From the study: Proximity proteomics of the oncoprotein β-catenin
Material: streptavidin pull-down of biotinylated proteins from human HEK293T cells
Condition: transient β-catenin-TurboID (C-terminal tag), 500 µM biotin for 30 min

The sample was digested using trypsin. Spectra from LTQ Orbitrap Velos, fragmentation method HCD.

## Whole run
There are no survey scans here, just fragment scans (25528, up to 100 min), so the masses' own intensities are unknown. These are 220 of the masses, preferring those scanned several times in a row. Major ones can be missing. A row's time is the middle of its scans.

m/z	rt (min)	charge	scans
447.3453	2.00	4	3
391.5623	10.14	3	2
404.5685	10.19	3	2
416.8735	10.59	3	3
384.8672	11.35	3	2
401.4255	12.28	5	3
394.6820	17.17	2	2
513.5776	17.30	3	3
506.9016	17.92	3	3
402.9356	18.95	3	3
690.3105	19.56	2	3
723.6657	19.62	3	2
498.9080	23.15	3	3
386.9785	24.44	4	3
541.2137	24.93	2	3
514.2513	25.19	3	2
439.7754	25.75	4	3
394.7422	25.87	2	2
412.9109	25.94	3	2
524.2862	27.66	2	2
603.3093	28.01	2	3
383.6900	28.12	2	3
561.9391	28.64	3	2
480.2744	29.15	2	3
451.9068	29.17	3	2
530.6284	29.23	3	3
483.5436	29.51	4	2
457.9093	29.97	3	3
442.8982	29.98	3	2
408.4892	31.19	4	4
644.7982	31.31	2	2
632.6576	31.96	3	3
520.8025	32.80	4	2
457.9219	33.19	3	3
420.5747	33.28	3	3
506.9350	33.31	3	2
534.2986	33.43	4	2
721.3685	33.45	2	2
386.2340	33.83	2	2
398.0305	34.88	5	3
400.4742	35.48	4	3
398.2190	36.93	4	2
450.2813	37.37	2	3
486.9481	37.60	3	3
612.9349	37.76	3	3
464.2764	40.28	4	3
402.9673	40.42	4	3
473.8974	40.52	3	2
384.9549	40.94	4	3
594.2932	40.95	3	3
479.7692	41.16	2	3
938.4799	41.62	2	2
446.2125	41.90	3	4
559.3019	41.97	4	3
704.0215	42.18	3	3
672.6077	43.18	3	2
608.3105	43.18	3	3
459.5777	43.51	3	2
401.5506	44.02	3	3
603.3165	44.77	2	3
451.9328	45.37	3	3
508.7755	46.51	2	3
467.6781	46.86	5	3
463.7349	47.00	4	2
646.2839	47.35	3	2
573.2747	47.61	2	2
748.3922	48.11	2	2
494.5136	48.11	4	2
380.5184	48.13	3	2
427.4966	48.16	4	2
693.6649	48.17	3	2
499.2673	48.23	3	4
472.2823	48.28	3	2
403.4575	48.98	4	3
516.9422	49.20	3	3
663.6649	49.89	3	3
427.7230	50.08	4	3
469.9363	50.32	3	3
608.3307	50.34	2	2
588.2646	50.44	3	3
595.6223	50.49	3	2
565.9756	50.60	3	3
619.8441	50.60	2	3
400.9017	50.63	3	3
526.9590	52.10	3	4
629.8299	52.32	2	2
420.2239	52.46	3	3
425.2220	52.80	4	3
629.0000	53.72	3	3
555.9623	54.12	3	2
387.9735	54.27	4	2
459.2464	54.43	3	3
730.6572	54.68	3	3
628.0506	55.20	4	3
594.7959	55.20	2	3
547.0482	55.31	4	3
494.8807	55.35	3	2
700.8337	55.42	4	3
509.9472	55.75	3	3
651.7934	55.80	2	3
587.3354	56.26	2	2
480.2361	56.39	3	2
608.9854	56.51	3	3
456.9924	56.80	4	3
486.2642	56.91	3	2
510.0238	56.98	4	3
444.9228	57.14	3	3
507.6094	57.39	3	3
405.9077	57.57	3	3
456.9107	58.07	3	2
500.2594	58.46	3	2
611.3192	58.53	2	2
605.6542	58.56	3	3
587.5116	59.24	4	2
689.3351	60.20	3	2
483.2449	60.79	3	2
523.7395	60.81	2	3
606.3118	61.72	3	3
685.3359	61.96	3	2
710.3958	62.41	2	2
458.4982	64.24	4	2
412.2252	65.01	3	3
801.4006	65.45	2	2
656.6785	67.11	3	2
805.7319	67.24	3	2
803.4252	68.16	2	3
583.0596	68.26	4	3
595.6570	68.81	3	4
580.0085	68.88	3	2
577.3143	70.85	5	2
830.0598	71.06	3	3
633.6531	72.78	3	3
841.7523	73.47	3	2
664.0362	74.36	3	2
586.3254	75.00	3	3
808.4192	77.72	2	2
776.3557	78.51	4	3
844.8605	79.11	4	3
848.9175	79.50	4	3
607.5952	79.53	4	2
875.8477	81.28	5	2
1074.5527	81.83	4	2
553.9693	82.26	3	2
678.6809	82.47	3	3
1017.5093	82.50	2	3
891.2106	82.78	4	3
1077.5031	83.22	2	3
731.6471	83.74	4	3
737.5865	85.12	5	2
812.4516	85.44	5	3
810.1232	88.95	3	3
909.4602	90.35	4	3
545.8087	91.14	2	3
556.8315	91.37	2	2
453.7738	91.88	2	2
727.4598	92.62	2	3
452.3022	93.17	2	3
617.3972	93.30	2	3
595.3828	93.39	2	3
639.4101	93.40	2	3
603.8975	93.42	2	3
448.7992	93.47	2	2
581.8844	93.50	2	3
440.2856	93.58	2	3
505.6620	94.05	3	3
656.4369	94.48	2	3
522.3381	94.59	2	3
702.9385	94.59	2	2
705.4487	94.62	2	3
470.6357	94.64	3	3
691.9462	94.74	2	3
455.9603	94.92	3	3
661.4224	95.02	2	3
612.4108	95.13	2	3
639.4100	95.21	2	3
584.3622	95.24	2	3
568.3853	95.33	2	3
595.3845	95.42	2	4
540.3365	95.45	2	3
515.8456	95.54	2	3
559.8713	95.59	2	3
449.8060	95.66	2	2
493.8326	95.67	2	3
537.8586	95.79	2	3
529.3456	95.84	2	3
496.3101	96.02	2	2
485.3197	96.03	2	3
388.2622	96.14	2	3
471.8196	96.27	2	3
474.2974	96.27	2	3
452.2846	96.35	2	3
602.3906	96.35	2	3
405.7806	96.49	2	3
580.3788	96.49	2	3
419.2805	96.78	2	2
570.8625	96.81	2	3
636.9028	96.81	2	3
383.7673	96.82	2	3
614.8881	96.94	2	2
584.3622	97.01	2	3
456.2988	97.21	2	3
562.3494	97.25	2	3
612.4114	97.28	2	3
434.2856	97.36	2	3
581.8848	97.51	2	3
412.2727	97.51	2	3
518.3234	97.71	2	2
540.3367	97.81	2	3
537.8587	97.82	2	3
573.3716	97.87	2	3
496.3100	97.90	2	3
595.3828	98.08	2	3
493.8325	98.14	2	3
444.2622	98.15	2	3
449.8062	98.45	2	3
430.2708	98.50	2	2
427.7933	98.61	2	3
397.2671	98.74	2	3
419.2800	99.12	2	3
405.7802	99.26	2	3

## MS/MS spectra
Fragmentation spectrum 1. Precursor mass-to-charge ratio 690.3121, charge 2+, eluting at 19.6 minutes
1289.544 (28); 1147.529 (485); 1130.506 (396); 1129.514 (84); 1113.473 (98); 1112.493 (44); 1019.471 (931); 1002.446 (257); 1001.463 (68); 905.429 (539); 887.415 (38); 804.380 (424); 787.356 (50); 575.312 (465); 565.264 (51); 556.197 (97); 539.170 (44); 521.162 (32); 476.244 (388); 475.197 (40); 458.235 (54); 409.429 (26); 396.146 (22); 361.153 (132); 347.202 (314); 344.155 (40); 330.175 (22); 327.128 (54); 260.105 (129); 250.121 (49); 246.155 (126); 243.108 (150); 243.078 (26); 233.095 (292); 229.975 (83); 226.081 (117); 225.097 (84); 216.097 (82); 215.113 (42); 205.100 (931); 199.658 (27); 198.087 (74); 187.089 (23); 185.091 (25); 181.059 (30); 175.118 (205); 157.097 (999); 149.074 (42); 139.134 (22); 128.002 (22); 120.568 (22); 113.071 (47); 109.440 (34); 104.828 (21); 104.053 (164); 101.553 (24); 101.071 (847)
Candidate peptides:
  TMQNTNDVETAR - confident
Protein: Catenin beta-1 (CTNNB1, P35222)
Annotated peaks:
mz,ion
101.07,immonium Q
104.05,immonium M
175.12,y1
198.09,int NT-H2O
205.10,a2
215.11,int QN-CO
216.10,int NT
233.10,b2
243.11,int QN
246.16,y2
260.11,int MQ
330.18,y3-NH3
344.16,int QNT
347.20,y3
361.15,b3
458.24,y4-H2O
475.20,b4
476.24,y4
565.26,y10-H2O^2
575.31,y5
787.36,y7-NH3
804.38,y7
887.42,y8-H2O
905.43,y8
1001.46,y9-H2O
1002.45,y9-NH3
1019.47,y9
1129.51,y10-H2O
1130.51,y10-NH3
1147.53,y10

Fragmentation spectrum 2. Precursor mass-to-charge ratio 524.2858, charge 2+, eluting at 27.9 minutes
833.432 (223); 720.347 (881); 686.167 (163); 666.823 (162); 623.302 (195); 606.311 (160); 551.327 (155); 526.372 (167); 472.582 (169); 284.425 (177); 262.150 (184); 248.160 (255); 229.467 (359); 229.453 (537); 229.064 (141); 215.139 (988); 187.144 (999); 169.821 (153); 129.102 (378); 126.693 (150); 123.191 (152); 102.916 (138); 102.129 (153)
Candidate peptides:
  TLLPSTSNSK - probable
Protein: MAX gene-associated protein (MGA, Q8IWI9)
Annotated peaks:
mz,ion
129.10,y1-H2O
187.14,a2
215.14,b2
623.30,y6
720.35,y7
833.43,y8

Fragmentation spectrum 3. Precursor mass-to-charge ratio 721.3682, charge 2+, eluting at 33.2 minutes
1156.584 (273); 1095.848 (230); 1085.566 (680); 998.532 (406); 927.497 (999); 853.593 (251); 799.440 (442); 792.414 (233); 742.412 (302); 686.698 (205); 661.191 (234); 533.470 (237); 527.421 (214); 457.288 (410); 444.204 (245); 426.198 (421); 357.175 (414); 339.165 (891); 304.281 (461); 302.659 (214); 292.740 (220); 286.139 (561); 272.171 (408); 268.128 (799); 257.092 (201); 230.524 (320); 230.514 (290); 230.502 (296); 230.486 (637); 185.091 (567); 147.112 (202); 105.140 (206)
Candidate peptides:
  [Acetyl]-AATASAGAGGIDGKPR - probable
Protein: Mitochondrial 2-oxoglutarate/malate carrier protein (SLC25A11, Q02978)
Annotated peaks:
mz,ion
185.09,b2
268.13,b3-H2O
272.17,y2
286.14,b3
339.17,b4-H2O
357.18,b4
426.20,b5-H2O
444.20,b5
457.29,y4
742.41,y7
799.44,y8
927.50,y10
998.53,y11
1085.57,y12

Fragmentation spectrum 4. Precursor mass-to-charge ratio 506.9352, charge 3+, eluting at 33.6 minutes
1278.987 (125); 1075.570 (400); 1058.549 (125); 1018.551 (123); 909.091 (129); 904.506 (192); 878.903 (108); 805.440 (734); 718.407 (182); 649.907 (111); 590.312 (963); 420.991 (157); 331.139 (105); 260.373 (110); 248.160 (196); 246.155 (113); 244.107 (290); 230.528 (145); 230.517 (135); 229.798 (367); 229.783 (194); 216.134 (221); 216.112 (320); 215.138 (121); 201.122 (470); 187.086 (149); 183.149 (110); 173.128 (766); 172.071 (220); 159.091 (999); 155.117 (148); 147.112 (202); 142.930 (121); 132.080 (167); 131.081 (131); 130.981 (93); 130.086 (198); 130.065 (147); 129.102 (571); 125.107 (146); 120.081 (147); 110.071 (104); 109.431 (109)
Candidate peptides:
  LSGWGNVSKPSGTTK - confident
Protein: GRB10-interacting GYF protein 2 (GIGYF2, Q6Y7W6)
Annotated peaks:
mz,ion
129.10,y1-H2O
130.09,y1-NH3
147.11,y1
159.09,immonium W
172.07,int GN
173.13,a2
201.12,b2
216.11,int GW-CO
216.13,int SK
244.11,int GW
248.16,y2
331.14,int SGW
590.31,y6
718.41,y7
805.44,y8
904.51,y9
1018.55,y10
1058.55,y11-NH3
1075.57,y11

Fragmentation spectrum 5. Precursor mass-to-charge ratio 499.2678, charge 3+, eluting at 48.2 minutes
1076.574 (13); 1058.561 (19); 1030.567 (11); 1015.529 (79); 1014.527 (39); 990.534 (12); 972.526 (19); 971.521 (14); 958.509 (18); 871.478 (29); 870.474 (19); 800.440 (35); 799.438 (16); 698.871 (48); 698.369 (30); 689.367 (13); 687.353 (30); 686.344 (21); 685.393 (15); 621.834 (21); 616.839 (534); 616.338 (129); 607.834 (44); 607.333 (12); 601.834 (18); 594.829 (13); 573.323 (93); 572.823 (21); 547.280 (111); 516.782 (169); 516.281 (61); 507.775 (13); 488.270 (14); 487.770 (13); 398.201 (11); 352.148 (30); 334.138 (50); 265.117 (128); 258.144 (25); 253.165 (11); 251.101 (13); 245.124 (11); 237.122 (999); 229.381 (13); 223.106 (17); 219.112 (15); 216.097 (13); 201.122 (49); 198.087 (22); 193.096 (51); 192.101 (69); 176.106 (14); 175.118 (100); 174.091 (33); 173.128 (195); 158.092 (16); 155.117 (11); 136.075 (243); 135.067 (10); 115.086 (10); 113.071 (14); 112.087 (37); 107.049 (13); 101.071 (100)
Candidate peptides:
  TYSLGSALRPSTSR - probable
Protein: Vimentin (VIM, P08670)
Annotated peaks:
mz,ion
112.09,immonium R-NH3
136.08,immonium Y
158.09,y1-NH3
173.13,int SL-CO
175.12,y1
198.09,int GSA-H2O
201.12,int SL
216.10,int GSA
223.11,int YS-CO
237.12,a2
245.12,y2-NH3
251.10,int YS
258.14,int SLG
265.12,b2
334.14,b3-H2O
352.15,b3
487.77,y9^2
488.27,y9^2 isotope
516.28,y10^2
547.28,y5
572.82,y11^2
607.33,y12-H2O^2
616.34,y12^2
799.44,y7-NH3
870.47,y8-NH3
1014.53,y10-NH3

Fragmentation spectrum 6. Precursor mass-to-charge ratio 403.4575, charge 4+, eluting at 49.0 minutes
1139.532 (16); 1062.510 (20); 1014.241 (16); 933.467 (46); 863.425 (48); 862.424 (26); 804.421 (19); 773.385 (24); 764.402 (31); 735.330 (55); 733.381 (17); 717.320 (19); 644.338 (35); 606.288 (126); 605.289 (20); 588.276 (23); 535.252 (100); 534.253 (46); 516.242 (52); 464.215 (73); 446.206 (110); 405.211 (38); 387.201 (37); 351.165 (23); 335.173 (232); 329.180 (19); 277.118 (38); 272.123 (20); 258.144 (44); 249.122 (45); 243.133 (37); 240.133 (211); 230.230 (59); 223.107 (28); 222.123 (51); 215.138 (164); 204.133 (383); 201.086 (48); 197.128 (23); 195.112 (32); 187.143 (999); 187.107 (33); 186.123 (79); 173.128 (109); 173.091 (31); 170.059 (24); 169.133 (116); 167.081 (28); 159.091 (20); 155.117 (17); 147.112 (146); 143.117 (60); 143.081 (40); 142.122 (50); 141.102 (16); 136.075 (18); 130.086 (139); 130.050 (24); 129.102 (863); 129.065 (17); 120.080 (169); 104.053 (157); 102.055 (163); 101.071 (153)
Candidate peptides:
  TIEKFEKEAAEMGK - confident
Protein: Elongation factor 1-alpha 1 (EEF1A1, P68104) (or a close relative)
Annotated peaks:
mz,ion
102.06,immonium E
104.05,immonium M
120.08,immonium F
129.10,y1-H2O
130.09,y1-NH3
143.08,int AA
147.11,y1
173.09,int EA-CO
186.12,y2-H2O
187.11,y2-NH3
187.14,a2
197.13,b2-H2O
201.09,int EA
204.13,y2
215.14,b2
240.13,int EK-H2O
243.13,int IE
249.12,int FE-CO
258.14,int EK
272.12,int EAA
277.12,int FE
329.18,int KEA
335.17,y3
387.20,int EKF-H2O
405.21,int EKF
446.21,y4-H2O
464.22,y4
534.25,int EKFE
535.25,y5
588.28,y6-H2O
606.29,y6
717.32,y7-H2O
735.33,y7
863.43,y8
1139.53,y10

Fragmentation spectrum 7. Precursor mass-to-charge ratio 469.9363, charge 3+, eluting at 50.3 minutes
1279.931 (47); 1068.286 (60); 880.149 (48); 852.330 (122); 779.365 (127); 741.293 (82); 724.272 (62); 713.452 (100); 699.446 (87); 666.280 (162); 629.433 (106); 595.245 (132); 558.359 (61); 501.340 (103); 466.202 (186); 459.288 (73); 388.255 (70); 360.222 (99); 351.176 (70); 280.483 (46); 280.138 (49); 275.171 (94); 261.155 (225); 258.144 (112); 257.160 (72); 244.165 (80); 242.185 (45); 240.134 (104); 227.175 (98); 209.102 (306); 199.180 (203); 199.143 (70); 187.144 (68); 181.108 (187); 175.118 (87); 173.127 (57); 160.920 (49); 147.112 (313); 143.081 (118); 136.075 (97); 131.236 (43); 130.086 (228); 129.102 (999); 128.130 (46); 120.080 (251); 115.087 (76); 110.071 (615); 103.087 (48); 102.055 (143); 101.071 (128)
Candidate peptides:
  HAAADEALKILQK - confident
Protein: NF-kappa-B-repressing factor (NKRF, O15226)
Annotated peaks:
mz,ion
101.07,immonium Q
102.06,immonium E
110.07,immonium H
115.09,int AA-CO
129.10,y1-H2O
130.09,y1-NH3
143.08,int AA
147.11,y1
181.11,a2
199.18,int IL-CO
209.10,b2
227.18,int IL
242.19,int LK
257.16,y2-H2O
258.14,y2-NH3
275.17,y2
280.14,b3
351.18,b4
388.26,y3
466.20,b5
501.34,y4
595.25,b6
629.43,y5
666.28,b7
779.37,b8

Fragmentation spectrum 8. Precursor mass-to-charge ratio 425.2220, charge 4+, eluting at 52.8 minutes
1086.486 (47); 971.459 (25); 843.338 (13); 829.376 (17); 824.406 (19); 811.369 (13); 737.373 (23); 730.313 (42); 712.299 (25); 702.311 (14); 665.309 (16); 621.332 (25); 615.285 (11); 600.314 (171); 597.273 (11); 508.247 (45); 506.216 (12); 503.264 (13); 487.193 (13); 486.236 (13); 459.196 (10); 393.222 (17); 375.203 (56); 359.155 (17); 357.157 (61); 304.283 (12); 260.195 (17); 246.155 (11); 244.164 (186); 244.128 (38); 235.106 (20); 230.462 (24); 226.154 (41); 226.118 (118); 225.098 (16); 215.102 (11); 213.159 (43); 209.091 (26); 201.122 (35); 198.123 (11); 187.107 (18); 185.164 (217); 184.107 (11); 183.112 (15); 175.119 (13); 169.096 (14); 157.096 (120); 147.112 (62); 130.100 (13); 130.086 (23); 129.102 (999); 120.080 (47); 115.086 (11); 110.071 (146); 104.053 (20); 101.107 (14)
Candidate peptides:
  GVIVDKDFSHPQMPK - confident
Protein: T-complex protein 1 subunit epsilon (CCT5, P48643)
Annotated peaks:
mz,ion
101.11,immonium K
104.05,immonium M
110.07,immonium H
120.08,immonium F
129.10,a2
130.09,y1-NH3
147.11,y1
157.10,b2
185.16,int VI-CO
187.11,int VD-CO
198.12,int PQ-CO
213.16,int VI
215.10,int VD
225.10,int SH
226.12,int PQ
226.15,y2-H2O
235.11,int FS
244.13,int DK
244.16,y2
357.16,int PQM
359.16,int DKD
375.20,y3
486.24,y8^2
487.19,int DFSH
503.26,y4
506.22,int DKDF
600.31,y5
665.31,y11^2
737.37,y6
824.41,y7
971.46,y8
1086.49,y9

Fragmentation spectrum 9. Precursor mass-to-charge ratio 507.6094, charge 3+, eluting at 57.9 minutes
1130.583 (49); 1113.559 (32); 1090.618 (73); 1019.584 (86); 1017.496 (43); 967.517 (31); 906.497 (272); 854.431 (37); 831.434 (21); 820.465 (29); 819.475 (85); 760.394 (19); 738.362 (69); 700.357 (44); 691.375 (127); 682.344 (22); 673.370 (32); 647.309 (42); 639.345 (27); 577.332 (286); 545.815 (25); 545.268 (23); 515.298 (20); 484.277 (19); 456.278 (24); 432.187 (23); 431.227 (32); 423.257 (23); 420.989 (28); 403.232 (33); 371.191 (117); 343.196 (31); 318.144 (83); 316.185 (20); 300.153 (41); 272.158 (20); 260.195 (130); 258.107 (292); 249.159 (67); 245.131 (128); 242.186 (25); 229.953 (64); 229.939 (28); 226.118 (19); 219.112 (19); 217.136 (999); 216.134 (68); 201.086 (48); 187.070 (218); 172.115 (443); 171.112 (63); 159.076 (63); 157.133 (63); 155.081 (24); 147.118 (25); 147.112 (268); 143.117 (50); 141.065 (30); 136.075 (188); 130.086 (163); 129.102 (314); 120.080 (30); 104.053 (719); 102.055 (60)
Candidate peptides:
  MLGEALSKNPGYIK - confident
Protein: Prohibitin-2 (PHB2, Q99623)
Annotated peaks:
mz,ion
102.06,immonium E
104.05,immonium M
129.10,y1-H2O
130.09,y1-NH3
136.08,immonium Y
143.12,int LG-CO
147.11,y1
155.08,int PG
159.08,int GE-CO
171.11,int LG
187.07,int GE
201.09,int EA
216.13,int SK
217.14,a2
242.19,y2-H2O
245.13,b2
258.11,int GEA
260.20,y2
272.16,int ALS
300.15,int LGE
318.14,int PGY
371.19,int LGEA
423.26,y3
431.23,int PGYI
432.19,int NPGY
545.82,y10^2
577.33,y5
691.38,y6
819.48,y7
820.47,y7 isotope
906.50,y8
1019.58,y9
1090.62,y10

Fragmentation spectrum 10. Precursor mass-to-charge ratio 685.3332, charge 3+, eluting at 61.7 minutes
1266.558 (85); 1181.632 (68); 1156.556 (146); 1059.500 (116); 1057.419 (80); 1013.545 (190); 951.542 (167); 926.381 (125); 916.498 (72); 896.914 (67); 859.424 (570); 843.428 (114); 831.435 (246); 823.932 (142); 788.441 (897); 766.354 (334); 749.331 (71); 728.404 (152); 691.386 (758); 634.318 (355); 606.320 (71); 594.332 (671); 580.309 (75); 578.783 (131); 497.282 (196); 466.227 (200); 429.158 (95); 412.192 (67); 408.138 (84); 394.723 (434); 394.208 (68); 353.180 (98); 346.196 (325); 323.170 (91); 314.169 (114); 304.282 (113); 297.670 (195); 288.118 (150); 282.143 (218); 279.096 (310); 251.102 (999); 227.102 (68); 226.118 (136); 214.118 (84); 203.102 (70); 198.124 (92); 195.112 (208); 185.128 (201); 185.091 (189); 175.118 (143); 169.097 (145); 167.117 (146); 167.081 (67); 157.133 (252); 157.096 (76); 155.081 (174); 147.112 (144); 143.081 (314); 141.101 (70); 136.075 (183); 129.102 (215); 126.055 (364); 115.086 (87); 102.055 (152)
Candidate peptides:
  DYEPPSPSPAPGAPPPPPQR - confident
Protein: Afadin (AFDN, P55196)
Annotated peaks:
mz,ion
102.06,immonium E
136.08,immonium Y
141.10,int PA-CO
155.08,int PG
157.10,int PS-CO
167.08,int PS-H2O
167.12,int PP-CO
169.10,int PA
175.12,y1
185.09,int PS
195.11,int PP
198.12,int PQ-CO
226.12,int PQ
227.10,int EP
251.10,a2
279.10,b2
282.14,int PPS
297.67,y5^2
323.17,int PPQ
346.20,y6^2
353.18,int PSPA
394.21,int PAPGA
394.72,y7^2
408.14,b3
466.23,int PPSPS
497.28,y4
594.33,y5
691.39,y6
788.44,y7
823.93,y17^2
916.50,y9
1013.55,y10
1181.63,y12
1266.56,b13

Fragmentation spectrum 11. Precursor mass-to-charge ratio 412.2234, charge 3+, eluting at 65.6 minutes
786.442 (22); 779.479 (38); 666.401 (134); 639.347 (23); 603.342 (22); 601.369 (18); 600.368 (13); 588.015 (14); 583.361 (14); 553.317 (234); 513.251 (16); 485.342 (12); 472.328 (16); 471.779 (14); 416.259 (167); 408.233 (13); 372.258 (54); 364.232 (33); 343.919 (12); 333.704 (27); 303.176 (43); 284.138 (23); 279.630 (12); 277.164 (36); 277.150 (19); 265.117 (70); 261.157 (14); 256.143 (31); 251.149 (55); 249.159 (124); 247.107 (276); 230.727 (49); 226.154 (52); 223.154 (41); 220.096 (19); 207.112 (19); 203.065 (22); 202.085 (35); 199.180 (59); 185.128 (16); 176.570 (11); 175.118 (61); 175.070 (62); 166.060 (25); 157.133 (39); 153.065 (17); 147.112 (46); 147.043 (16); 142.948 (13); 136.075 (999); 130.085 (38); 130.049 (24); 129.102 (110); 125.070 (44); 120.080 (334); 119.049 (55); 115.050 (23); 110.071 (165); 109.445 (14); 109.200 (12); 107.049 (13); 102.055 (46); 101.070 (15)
Candidate peptides:
  EYYLLHLQR - confident
Protein: Immunoglobulin-binding protein 1 (IGBP1, P78318) (or a close relative)
Annotated peaks:
mz,ion
101.07,immonium Q
102.06,a1
110.07,immonium H
136.08,immonium Y
175.12,y1
223.15,int LH-CO
249.16,int YL-CO
251.15,int LH
265.12,a2
277.15,int YL
277.16,y4^2
303.18,y2
333.70,y5^2
364.23,int LLH
416.26,y3
471.78,y7^2
553.32,y4
666.40,y5
779.48,y6

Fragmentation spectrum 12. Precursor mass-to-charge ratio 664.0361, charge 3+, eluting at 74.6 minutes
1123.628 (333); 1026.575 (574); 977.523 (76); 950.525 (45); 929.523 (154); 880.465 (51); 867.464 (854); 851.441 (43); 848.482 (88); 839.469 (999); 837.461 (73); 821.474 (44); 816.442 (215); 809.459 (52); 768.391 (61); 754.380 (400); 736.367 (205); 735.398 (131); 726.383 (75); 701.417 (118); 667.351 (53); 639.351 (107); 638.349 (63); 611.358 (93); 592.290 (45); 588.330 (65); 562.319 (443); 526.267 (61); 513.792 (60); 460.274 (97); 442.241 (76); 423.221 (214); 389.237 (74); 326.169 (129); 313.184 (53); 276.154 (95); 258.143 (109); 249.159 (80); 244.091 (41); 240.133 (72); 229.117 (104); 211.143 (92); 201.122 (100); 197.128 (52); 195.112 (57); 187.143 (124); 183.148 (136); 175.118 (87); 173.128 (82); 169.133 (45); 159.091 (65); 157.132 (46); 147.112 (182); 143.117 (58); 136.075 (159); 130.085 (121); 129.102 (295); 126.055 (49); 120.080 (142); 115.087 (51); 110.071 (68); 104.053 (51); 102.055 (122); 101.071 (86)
Candidate peptides:
  VEGRPGASLPPLDLQALEK - confident
Protein: Pyruvate carboxylase, mitochondrial (PC, P11498)
Annotated peaks:
mz,ion
101.07,immonium Q
102.06,immonium E
129.10,y1-H2O
130.09,y1-NH3
147.11,y1
183.15,int LP-CO
195.11,int PP
201.12,a2
211.14,int LP
229.12,b2
258.14,a3
276.15,y2
313.18,int LQA
326.17,int PLD
389.24,y3
423.22,int PPLD
442.24,b4
460.27,y4
513.79,y9^2
562.32,y10^2
588.33,y5
638.35,int PLDLQA
639.35,a7
667.35,b7
701.42,y6
726.38,a8
736.37,b8-H2O
754.38,b8
816.44,y7
839.47,a9
867.46,b9
929.52,y8
1026.58,y9
1123.63,y10

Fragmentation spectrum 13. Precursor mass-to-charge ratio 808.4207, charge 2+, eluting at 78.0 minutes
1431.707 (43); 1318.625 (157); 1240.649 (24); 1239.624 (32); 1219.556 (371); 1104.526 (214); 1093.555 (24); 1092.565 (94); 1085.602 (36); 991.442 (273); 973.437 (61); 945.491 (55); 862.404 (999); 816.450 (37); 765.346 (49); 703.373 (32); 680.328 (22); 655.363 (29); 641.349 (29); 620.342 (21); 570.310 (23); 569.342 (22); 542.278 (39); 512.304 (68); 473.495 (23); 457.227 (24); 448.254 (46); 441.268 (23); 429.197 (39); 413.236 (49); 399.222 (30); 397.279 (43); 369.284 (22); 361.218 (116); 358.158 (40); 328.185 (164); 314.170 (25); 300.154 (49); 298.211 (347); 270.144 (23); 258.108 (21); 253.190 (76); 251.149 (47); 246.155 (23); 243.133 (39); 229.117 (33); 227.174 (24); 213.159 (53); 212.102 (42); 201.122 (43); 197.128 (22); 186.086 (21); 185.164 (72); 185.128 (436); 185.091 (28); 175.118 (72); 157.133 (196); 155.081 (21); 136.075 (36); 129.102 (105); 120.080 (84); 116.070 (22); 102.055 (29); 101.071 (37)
Candidate peptides:
  AILVDLEPGTMDSVR - confident
Protein: Tubulin beta chain (TUBB, P07437) (or a close relative)
Annotated peaks:
mz,ion
102.06,immonium E
155.08,int PG
157.13,a2
175.12,y1
185.13,b2
185.16,int LV-CO
201.12,int DL-CO
213.16,int LV
227.17,int IL
229.12,int DL
243.13,int LE
298.21,b3
328.19,int LVD
358.16,int DLE
361.22,y3
369.28,a4
397.28,b4
441.27,int ILVD
457.23,int VDLE
512.30,b5
765.35,y7
862.40,y8
973.44,y9-H2O
991.44,y9
1104.53,y10
1219.56,y11
1318.63,y12
1431.71,y13

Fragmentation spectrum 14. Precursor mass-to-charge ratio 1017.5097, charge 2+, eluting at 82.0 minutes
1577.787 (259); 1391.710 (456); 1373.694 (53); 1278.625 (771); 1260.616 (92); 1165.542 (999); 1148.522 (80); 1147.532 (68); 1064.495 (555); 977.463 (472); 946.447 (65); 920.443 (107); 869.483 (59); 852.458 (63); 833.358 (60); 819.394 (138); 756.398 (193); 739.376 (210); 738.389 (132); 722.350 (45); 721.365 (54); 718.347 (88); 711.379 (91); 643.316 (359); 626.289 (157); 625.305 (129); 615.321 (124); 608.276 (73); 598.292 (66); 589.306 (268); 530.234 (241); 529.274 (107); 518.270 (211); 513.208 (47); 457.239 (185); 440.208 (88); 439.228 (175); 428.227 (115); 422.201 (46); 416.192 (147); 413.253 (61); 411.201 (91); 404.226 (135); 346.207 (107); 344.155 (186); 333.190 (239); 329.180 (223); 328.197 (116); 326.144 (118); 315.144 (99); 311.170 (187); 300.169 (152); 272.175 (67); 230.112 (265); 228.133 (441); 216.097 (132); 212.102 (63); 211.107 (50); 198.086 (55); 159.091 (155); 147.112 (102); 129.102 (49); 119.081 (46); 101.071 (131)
Candidate peptides:
  INTQWLLTSGTTEANAWK - probable
Protein: Streptavidin (P22629, Streptomyces avidinii), a common contaminant
Annotated peaks:
mz,ion
101.07,immonium Q
129.10,y1-H2O
147.11,y1
159.09,immonium W
198.09,int NT-H2O
211.11,b2-NH3
212.10,int TQ-H2O
216.10,int NT
228.13,b2
230.11,int TQ
272.18,int WL-CO
300.17,int WL
311.17,b3-H2O
315.14,int QW
326.14,int NTQ-H2O
329.18,b3
333.19,y2
344.16,int NTQ
404.23,y3
413.25,int WLL
416.19,int TQW
428.23,int QWL
439.23,b4-H2O
440.21,b4-NH3
457.24,b4
518.27,y4
529.27,int TQWL
530.23,int NTQW
589.31,y5
615.32,a5
625.31,b5-H2O
626.29,b5-NH3
643.32,b5
718.35,y6
738.39,b6-H2O
739.38,b6-NH3
756.40,b6
819.39,y7
852.46,b7-NH3
869.48,b7
920.44,y8
977.46,y9
1064.50,y10
1147.53,y11-H2O
1148.52,y11-NH3
1165.54,y11
1260.62,y12-H2O
1278.63,y12
1373.69,y13-H2O
1391.71,y13
1577.79,y14

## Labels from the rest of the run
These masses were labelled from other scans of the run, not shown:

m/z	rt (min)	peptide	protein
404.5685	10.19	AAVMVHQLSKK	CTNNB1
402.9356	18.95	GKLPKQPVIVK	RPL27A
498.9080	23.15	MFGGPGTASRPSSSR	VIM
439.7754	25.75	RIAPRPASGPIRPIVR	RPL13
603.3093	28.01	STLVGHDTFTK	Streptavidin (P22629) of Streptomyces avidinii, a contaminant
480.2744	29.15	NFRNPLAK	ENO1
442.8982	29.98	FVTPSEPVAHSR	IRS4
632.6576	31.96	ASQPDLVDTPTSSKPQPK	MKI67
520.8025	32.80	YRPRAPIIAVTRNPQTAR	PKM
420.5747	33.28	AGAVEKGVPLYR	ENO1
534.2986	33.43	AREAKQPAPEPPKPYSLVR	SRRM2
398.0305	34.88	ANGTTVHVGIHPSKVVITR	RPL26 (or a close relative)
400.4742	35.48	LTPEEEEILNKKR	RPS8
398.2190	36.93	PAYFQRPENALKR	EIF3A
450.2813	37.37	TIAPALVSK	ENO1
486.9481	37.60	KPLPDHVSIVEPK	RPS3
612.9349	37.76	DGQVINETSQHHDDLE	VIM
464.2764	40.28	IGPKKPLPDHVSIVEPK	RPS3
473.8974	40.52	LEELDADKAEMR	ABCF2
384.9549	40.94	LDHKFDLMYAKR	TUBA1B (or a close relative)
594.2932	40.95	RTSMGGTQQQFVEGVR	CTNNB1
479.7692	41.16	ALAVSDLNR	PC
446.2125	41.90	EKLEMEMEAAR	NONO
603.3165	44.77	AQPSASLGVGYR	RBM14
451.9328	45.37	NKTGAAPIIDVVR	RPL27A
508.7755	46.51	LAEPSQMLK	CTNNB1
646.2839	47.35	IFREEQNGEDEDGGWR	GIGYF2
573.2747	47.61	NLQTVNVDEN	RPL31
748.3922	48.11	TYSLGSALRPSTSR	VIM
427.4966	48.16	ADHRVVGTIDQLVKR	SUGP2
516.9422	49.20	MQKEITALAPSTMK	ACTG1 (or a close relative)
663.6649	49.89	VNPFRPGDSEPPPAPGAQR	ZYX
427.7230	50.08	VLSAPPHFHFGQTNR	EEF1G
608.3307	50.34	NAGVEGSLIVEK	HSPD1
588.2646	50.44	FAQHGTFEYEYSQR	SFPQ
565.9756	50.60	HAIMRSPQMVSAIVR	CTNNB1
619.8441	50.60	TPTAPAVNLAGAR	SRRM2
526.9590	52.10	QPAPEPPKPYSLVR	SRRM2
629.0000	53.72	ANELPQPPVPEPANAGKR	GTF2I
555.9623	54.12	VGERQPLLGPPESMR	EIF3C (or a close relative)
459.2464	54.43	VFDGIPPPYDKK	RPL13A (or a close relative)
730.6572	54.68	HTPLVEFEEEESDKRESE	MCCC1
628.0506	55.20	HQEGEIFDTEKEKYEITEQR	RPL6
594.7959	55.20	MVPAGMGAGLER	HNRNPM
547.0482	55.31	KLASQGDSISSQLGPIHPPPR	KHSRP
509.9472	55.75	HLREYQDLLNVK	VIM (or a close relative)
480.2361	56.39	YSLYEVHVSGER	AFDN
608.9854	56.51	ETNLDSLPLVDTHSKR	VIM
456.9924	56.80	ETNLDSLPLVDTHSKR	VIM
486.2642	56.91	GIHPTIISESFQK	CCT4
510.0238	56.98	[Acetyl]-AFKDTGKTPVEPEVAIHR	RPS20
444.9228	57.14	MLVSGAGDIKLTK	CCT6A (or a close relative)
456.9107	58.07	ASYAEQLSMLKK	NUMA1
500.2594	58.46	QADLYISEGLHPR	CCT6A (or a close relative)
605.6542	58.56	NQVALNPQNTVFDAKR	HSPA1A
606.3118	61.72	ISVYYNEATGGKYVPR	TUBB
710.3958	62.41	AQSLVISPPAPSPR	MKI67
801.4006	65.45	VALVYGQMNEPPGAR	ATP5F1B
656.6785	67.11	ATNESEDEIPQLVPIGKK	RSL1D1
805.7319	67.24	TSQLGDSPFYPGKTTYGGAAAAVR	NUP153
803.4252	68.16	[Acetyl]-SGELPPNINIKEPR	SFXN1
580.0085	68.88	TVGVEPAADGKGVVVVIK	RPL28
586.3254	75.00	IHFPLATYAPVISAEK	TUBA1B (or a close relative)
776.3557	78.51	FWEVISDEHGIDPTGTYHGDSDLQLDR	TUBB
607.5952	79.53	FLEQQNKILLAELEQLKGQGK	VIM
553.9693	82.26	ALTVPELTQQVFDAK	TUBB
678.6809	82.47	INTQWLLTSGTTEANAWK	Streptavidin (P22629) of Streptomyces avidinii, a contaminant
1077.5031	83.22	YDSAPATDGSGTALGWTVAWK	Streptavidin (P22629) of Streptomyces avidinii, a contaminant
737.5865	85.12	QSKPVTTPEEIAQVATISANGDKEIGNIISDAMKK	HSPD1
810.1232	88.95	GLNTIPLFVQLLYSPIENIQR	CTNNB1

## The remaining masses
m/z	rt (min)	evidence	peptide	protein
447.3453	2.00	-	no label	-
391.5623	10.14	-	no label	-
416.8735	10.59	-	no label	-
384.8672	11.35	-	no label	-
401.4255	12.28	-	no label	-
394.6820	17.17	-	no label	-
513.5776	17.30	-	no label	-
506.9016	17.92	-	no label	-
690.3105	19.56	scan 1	TMQNTNDVETAR	CTNNB1
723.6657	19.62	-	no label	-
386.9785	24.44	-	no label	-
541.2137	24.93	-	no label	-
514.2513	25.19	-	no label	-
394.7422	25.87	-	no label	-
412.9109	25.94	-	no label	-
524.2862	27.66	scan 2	TLLPSTSNSK	MGA
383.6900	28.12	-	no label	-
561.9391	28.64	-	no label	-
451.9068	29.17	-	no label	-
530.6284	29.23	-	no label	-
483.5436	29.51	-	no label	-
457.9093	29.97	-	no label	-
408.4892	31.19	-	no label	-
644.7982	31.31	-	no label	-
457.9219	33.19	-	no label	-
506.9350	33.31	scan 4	LSGWGNVSKPSGTTK	GIGYF2
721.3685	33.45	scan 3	[Acetyl]-AATASAGAGGIDGKPR	SLC25A11
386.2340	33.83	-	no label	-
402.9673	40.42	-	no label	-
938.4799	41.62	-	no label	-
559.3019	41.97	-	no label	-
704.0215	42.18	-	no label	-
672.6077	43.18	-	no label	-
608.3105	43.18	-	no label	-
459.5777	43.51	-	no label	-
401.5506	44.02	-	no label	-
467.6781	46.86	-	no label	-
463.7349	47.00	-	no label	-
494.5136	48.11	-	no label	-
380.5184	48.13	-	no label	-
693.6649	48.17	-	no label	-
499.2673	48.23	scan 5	TYSLGSALRPSTSR	VIM
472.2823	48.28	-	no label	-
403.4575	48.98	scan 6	TIEKFEKEAAEMGK	EEF1A1 (or a close relative)
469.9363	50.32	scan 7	HAAADEALKILQK	NKRF
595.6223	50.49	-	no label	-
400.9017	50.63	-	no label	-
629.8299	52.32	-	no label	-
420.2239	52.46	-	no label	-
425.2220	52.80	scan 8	GVIVDKDFSHPQMPK	CCT5
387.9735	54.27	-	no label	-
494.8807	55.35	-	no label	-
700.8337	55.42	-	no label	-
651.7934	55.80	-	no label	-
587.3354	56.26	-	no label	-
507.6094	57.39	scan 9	MLGEALSKNPGYIK	PHB2
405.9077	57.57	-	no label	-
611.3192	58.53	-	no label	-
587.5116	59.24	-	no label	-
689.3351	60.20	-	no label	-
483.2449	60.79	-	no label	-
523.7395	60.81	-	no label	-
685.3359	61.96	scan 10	DYEPPSPSPAPGAPPPPPQR	AFDN
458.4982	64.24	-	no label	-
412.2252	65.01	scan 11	EYYLLHLQR	IGBP1 (or a close relative)
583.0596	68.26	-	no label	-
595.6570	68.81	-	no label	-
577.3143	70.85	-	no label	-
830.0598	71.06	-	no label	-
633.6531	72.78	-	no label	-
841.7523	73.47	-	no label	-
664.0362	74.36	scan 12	VEGRPGASLPPLDLQALEK	PC
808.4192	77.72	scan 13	AILVDLEPGTMDSVR	TUBB (or a close relative)
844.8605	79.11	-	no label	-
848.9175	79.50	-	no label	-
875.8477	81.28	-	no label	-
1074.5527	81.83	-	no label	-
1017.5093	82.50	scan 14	INTQWLLTSGTTEANAWK	Streptavidin (P22629) of Streptomyces avidinii, a contaminant
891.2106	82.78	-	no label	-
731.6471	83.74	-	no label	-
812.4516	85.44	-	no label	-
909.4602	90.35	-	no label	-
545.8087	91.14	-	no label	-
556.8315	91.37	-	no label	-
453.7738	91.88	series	likely an ethoxylated polymer, in a series 44.026 Da apart in neutral mass	-
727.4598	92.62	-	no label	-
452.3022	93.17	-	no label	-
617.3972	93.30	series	likely an ethoxylated polymer, in a series 44.026 Da apart in neutral mass	-
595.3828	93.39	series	likely an ethoxylated polymer, in a series 44.026 Da apart in neutral mass	-
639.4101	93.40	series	likely an ethoxylated polymer, in a series 44.026 Da apart in neutral mass	-
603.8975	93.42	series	likely an ethoxylated polymer, in a series 44.026 Da apart in neutral mass	-
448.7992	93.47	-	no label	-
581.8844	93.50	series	likely an ethoxylated polymer, in a series 44.026 Da apart in neutral mass	-
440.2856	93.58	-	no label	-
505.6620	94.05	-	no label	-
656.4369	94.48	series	likely an ethoxylated polymer, in a series 44.026 Da apart in neutral mass	-
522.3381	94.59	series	likely an ethoxylated polymer, in a series 44.026 Da apart in neutral mass	-
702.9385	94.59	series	likely an ethoxylated polymer, in a series 44.026 Da apart in neutral mass	-
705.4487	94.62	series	likely an ethoxylated polymer, in a series 44.026 Da apart in neutral mass	-
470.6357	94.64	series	likely an ethoxylated polymer, in a series 44.026 Da apart in neutral mass	-
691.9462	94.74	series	likely an ethoxylated polymer, in a series 44.026 Da apart in neutral mass	-
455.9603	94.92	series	likely an ethoxylated polymer, in a series 44.026 Da apart in neutral mass	-
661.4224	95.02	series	likely an ethoxylated polymer, in a series 44.026 Da apart in neutral mass	-
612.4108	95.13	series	likely an ethoxylated polymer, in a series 44.026 Da apart in neutral mass	-
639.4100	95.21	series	likely an ethoxylated polymer, in a series 44.026 Da apart in neutral mass	-
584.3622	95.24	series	likely an ethoxylated polymer, in a series 44.026 Da apart in neutral mass	-
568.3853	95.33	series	likely an ethoxylated polymer, in a series 44.026 Da apart in neutral mass	-
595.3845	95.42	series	likely an ethoxylated polymer, in a series 44.026 Da apart in neutral mass	-
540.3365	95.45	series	likely an ethoxylated polymer, in a series 44.026 Da apart in neutral mass	-
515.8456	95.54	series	likely an ethoxylated polymer, in a series 44.026 Da apart in neutral mass	-
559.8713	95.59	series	likely an ethoxylated polymer, in a series 44.026 Da apart in neutral mass	-
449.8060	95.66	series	likely an ethoxylated polymer, in a series 44.026 Da apart in neutral mass	-
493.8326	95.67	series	likely an ethoxylated polymer, in a series 44.026 Da apart in neutral mass	-
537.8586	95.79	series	likely an ethoxylated polymer, in a series 44.026 Da apart in neutral mass	-
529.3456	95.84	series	likely an ethoxylated polymer, in a series 44.026 Da apart in neutral mass	-
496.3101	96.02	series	likely an ethoxylated polymer, in a series 44.026 Da apart in neutral mass	-
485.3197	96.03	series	likely an ethoxylated polymer, in a series 44.026 Da apart in neutral mass	-
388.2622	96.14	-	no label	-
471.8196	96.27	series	likely an ethoxylated polymer, in a series 44.026 Da apart in neutral mass	-
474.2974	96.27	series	likely an ethoxylated polymer, in a series 44.026 Da apart in neutral mass	-
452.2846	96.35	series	likely an ethoxylated polymer, in a series 44.026 Da apart in neutral mass	-
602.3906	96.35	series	likely an ethoxylated polymer, in a series 44.026 Da apart in neutral mass	-
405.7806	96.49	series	likely an ethoxylated polymer, in a series 44.026 Da apart in neutral mass	-
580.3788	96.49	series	likely an ethoxylated polymer, in a series 44.026 Da apart in neutral mass	-
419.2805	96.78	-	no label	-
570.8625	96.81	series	likely an ethoxylated polymer, in a series 44.026 Da apart in neutral mass	-
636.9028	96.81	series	likely an ethoxylated polymer, in a series 44.026 Da apart in neutral mass	-
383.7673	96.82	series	likely an ethoxylated polymer, in a series 44.026 Da apart in neutral mass	-
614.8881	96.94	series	likely an ethoxylated polymer, in a series 44.026 Da apart in neutral mass	-
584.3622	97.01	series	likely an ethoxylated polymer, in a series 44.026 Da apart in neutral mass	-
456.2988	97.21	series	likely an ethoxylated polymer, in a series 44.026 Da apart in neutral mass	-
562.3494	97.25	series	likely an ethoxylated polymer, in a series 44.026 Da apart in neutral mass	-
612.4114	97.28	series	likely an ethoxylated polymer, in a series 44.026 Da apart in neutral mass	-
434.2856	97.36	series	likely an ethoxylated polymer, in a series 44.026 Da apart in neutral mass	-
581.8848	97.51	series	likely an ethoxylated polymer, in a series 44.026 Da apart in neutral mass	-
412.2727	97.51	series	likely an ethoxylated polymer, in a series 44.026 Da apart in neutral mass	-
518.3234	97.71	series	likely an ethoxylated polymer, in a series 44.026 Da apart in neutral mass	-
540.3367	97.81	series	likely an ethoxylated polymer, in a series 44.026 Da apart in neutral mass	-
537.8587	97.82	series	likely an ethoxylated polymer, in a series 44.026 Da apart in neutral mass	-
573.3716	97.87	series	likely an ethoxylated polymer, in a series 44.026 Da apart in neutral mass	-
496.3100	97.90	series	likely an ethoxylated polymer, in a series 44.026 Da apart in neutral mass	-
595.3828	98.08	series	likely an ethoxylated polymer, in a series 44.026 Da apart in neutral mass	-
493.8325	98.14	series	likely an ethoxylated polymer, in a series 44.026 Da apart in neutral mass	-
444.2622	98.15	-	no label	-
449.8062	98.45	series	likely an ethoxylated polymer, in a series 44.026 Da apart in neutral mass	-
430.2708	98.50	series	likely an ethoxylated polymer, in a series 44.026 Da apart in neutral mass	-
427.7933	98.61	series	likely an ethoxylated polymer, in a series 44.026 Da apart in neutral mass	-
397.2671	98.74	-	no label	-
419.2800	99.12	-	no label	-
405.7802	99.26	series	likely an ethoxylated polymer, in a series 44.026 Da apart in neutral mass	-

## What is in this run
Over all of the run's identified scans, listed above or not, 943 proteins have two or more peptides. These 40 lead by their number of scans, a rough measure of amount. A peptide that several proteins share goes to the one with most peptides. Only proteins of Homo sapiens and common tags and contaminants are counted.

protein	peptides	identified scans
Vimentin (VIM, P08670)	66	116
Catenin beta-1 (CTNNB1, P35222)	42	105
Neuroblast differentiation-associated protein AHNAK (AHNAK, Q09666)	90	95
Proliferation marker protein Ki-67 (MKI67, P46013)	63	71
Pyruvate carboxylase, mitochondrial (PC, P11498)	48	66
Serine/arginine repetitive matrix protein 2 (SRRM2, Q9UQ35)	45	64
Heat shock 70 kDa protein 1A (HSPA1A, P0DMV8)	42	64
Catenin delta-1 (CTNND1, O60716)	45	57
Pyruvate kinase PKM (PKM, P14618)	39	57
T-complex protein 1 subunit theta (CCT8, P50990)	34	50
Alpha-enolase (ENO1, P06733)	28	47
E3 SUMO-protein ligase RanBP2 (RANBP2, P49792)	43	44
Non-POU domain-containing octamer-binding protein (NONO, Q15233)	24	44
Heterogeneous nuclear ribonucleoprotein M (HNRNPM, P52272)	35	43
Fatty acid synthase (FASN, P49327)	37	42
Tubulin beta-4B chain (TUBB4B, P68371)	21	41
Protein scribble homolog (SCRIB, Q14160)	34	40
ATP synthase F(1) complex subunit alpha, mitochondrial (ATP5F1A, P25705)	30	40
ATP-dependent RNA helicase A (DHX9, Q08211)	29	38
Heat shock cognate 71 kDa protein (HSPA8, P11142)	28	38
Actin, cytoplasmic 2 (ACTG1, P63261) (or a close relative)	20	38
Afadin (AFDN, P55196)	31	34
Heat shock protein HSP 90-beta (HSP90AB1, P08238)	25	33
Tubulin alpha-1B chain (TUBA1B, P68363) (or a close relative)	19	33
Nucleolar RNA helicase 2 (DDX21, Q9NR30)	28	31
Elongation factor 1-alpha 1 (EEF1A1, P68104) (or a close relative)	17	31
T-complex protein 1 subunit beta (CCT2, P78371)	27	30
ATP synthase F(1) complex subunit beta, mitochondrial (ATP5F1B, P06576)	23	30
Streptavidin (P22629, Streptomyces avidinii), a common contaminant	7	30
Microtubule-associated protein 4 (MAP4, P27816)	25	29
SURP and G-patch domain-containing protein 2 (SUGP2, Q8IX01)	23	29
T-complex protein 1 subunit gamma (CCT3, P49368)	22	29
Large ribosomal subunit protein uL4 (RPL4, P36578)	22	29
T-complex protein 1 subunit alpha (TCP1, P17987)	21	28
Staphylococcal nuclease domain-containing protein 1 (SND1, Q7KZF4)	25	27
Talin-1 (TLN1, Q9Y490)	23	27
T-complex protein 1 subunit zeta (CCT6A, P40227)	21	27
Poly [ADP-ribose] polymerase 1 (PARP1, P09874)	21	27
T-complex protein 1 subunit delta (CCT4, P50991)	20	27
Probable ATP-dependent RNA helicase DDX5 (DDX5, P17844)	25	26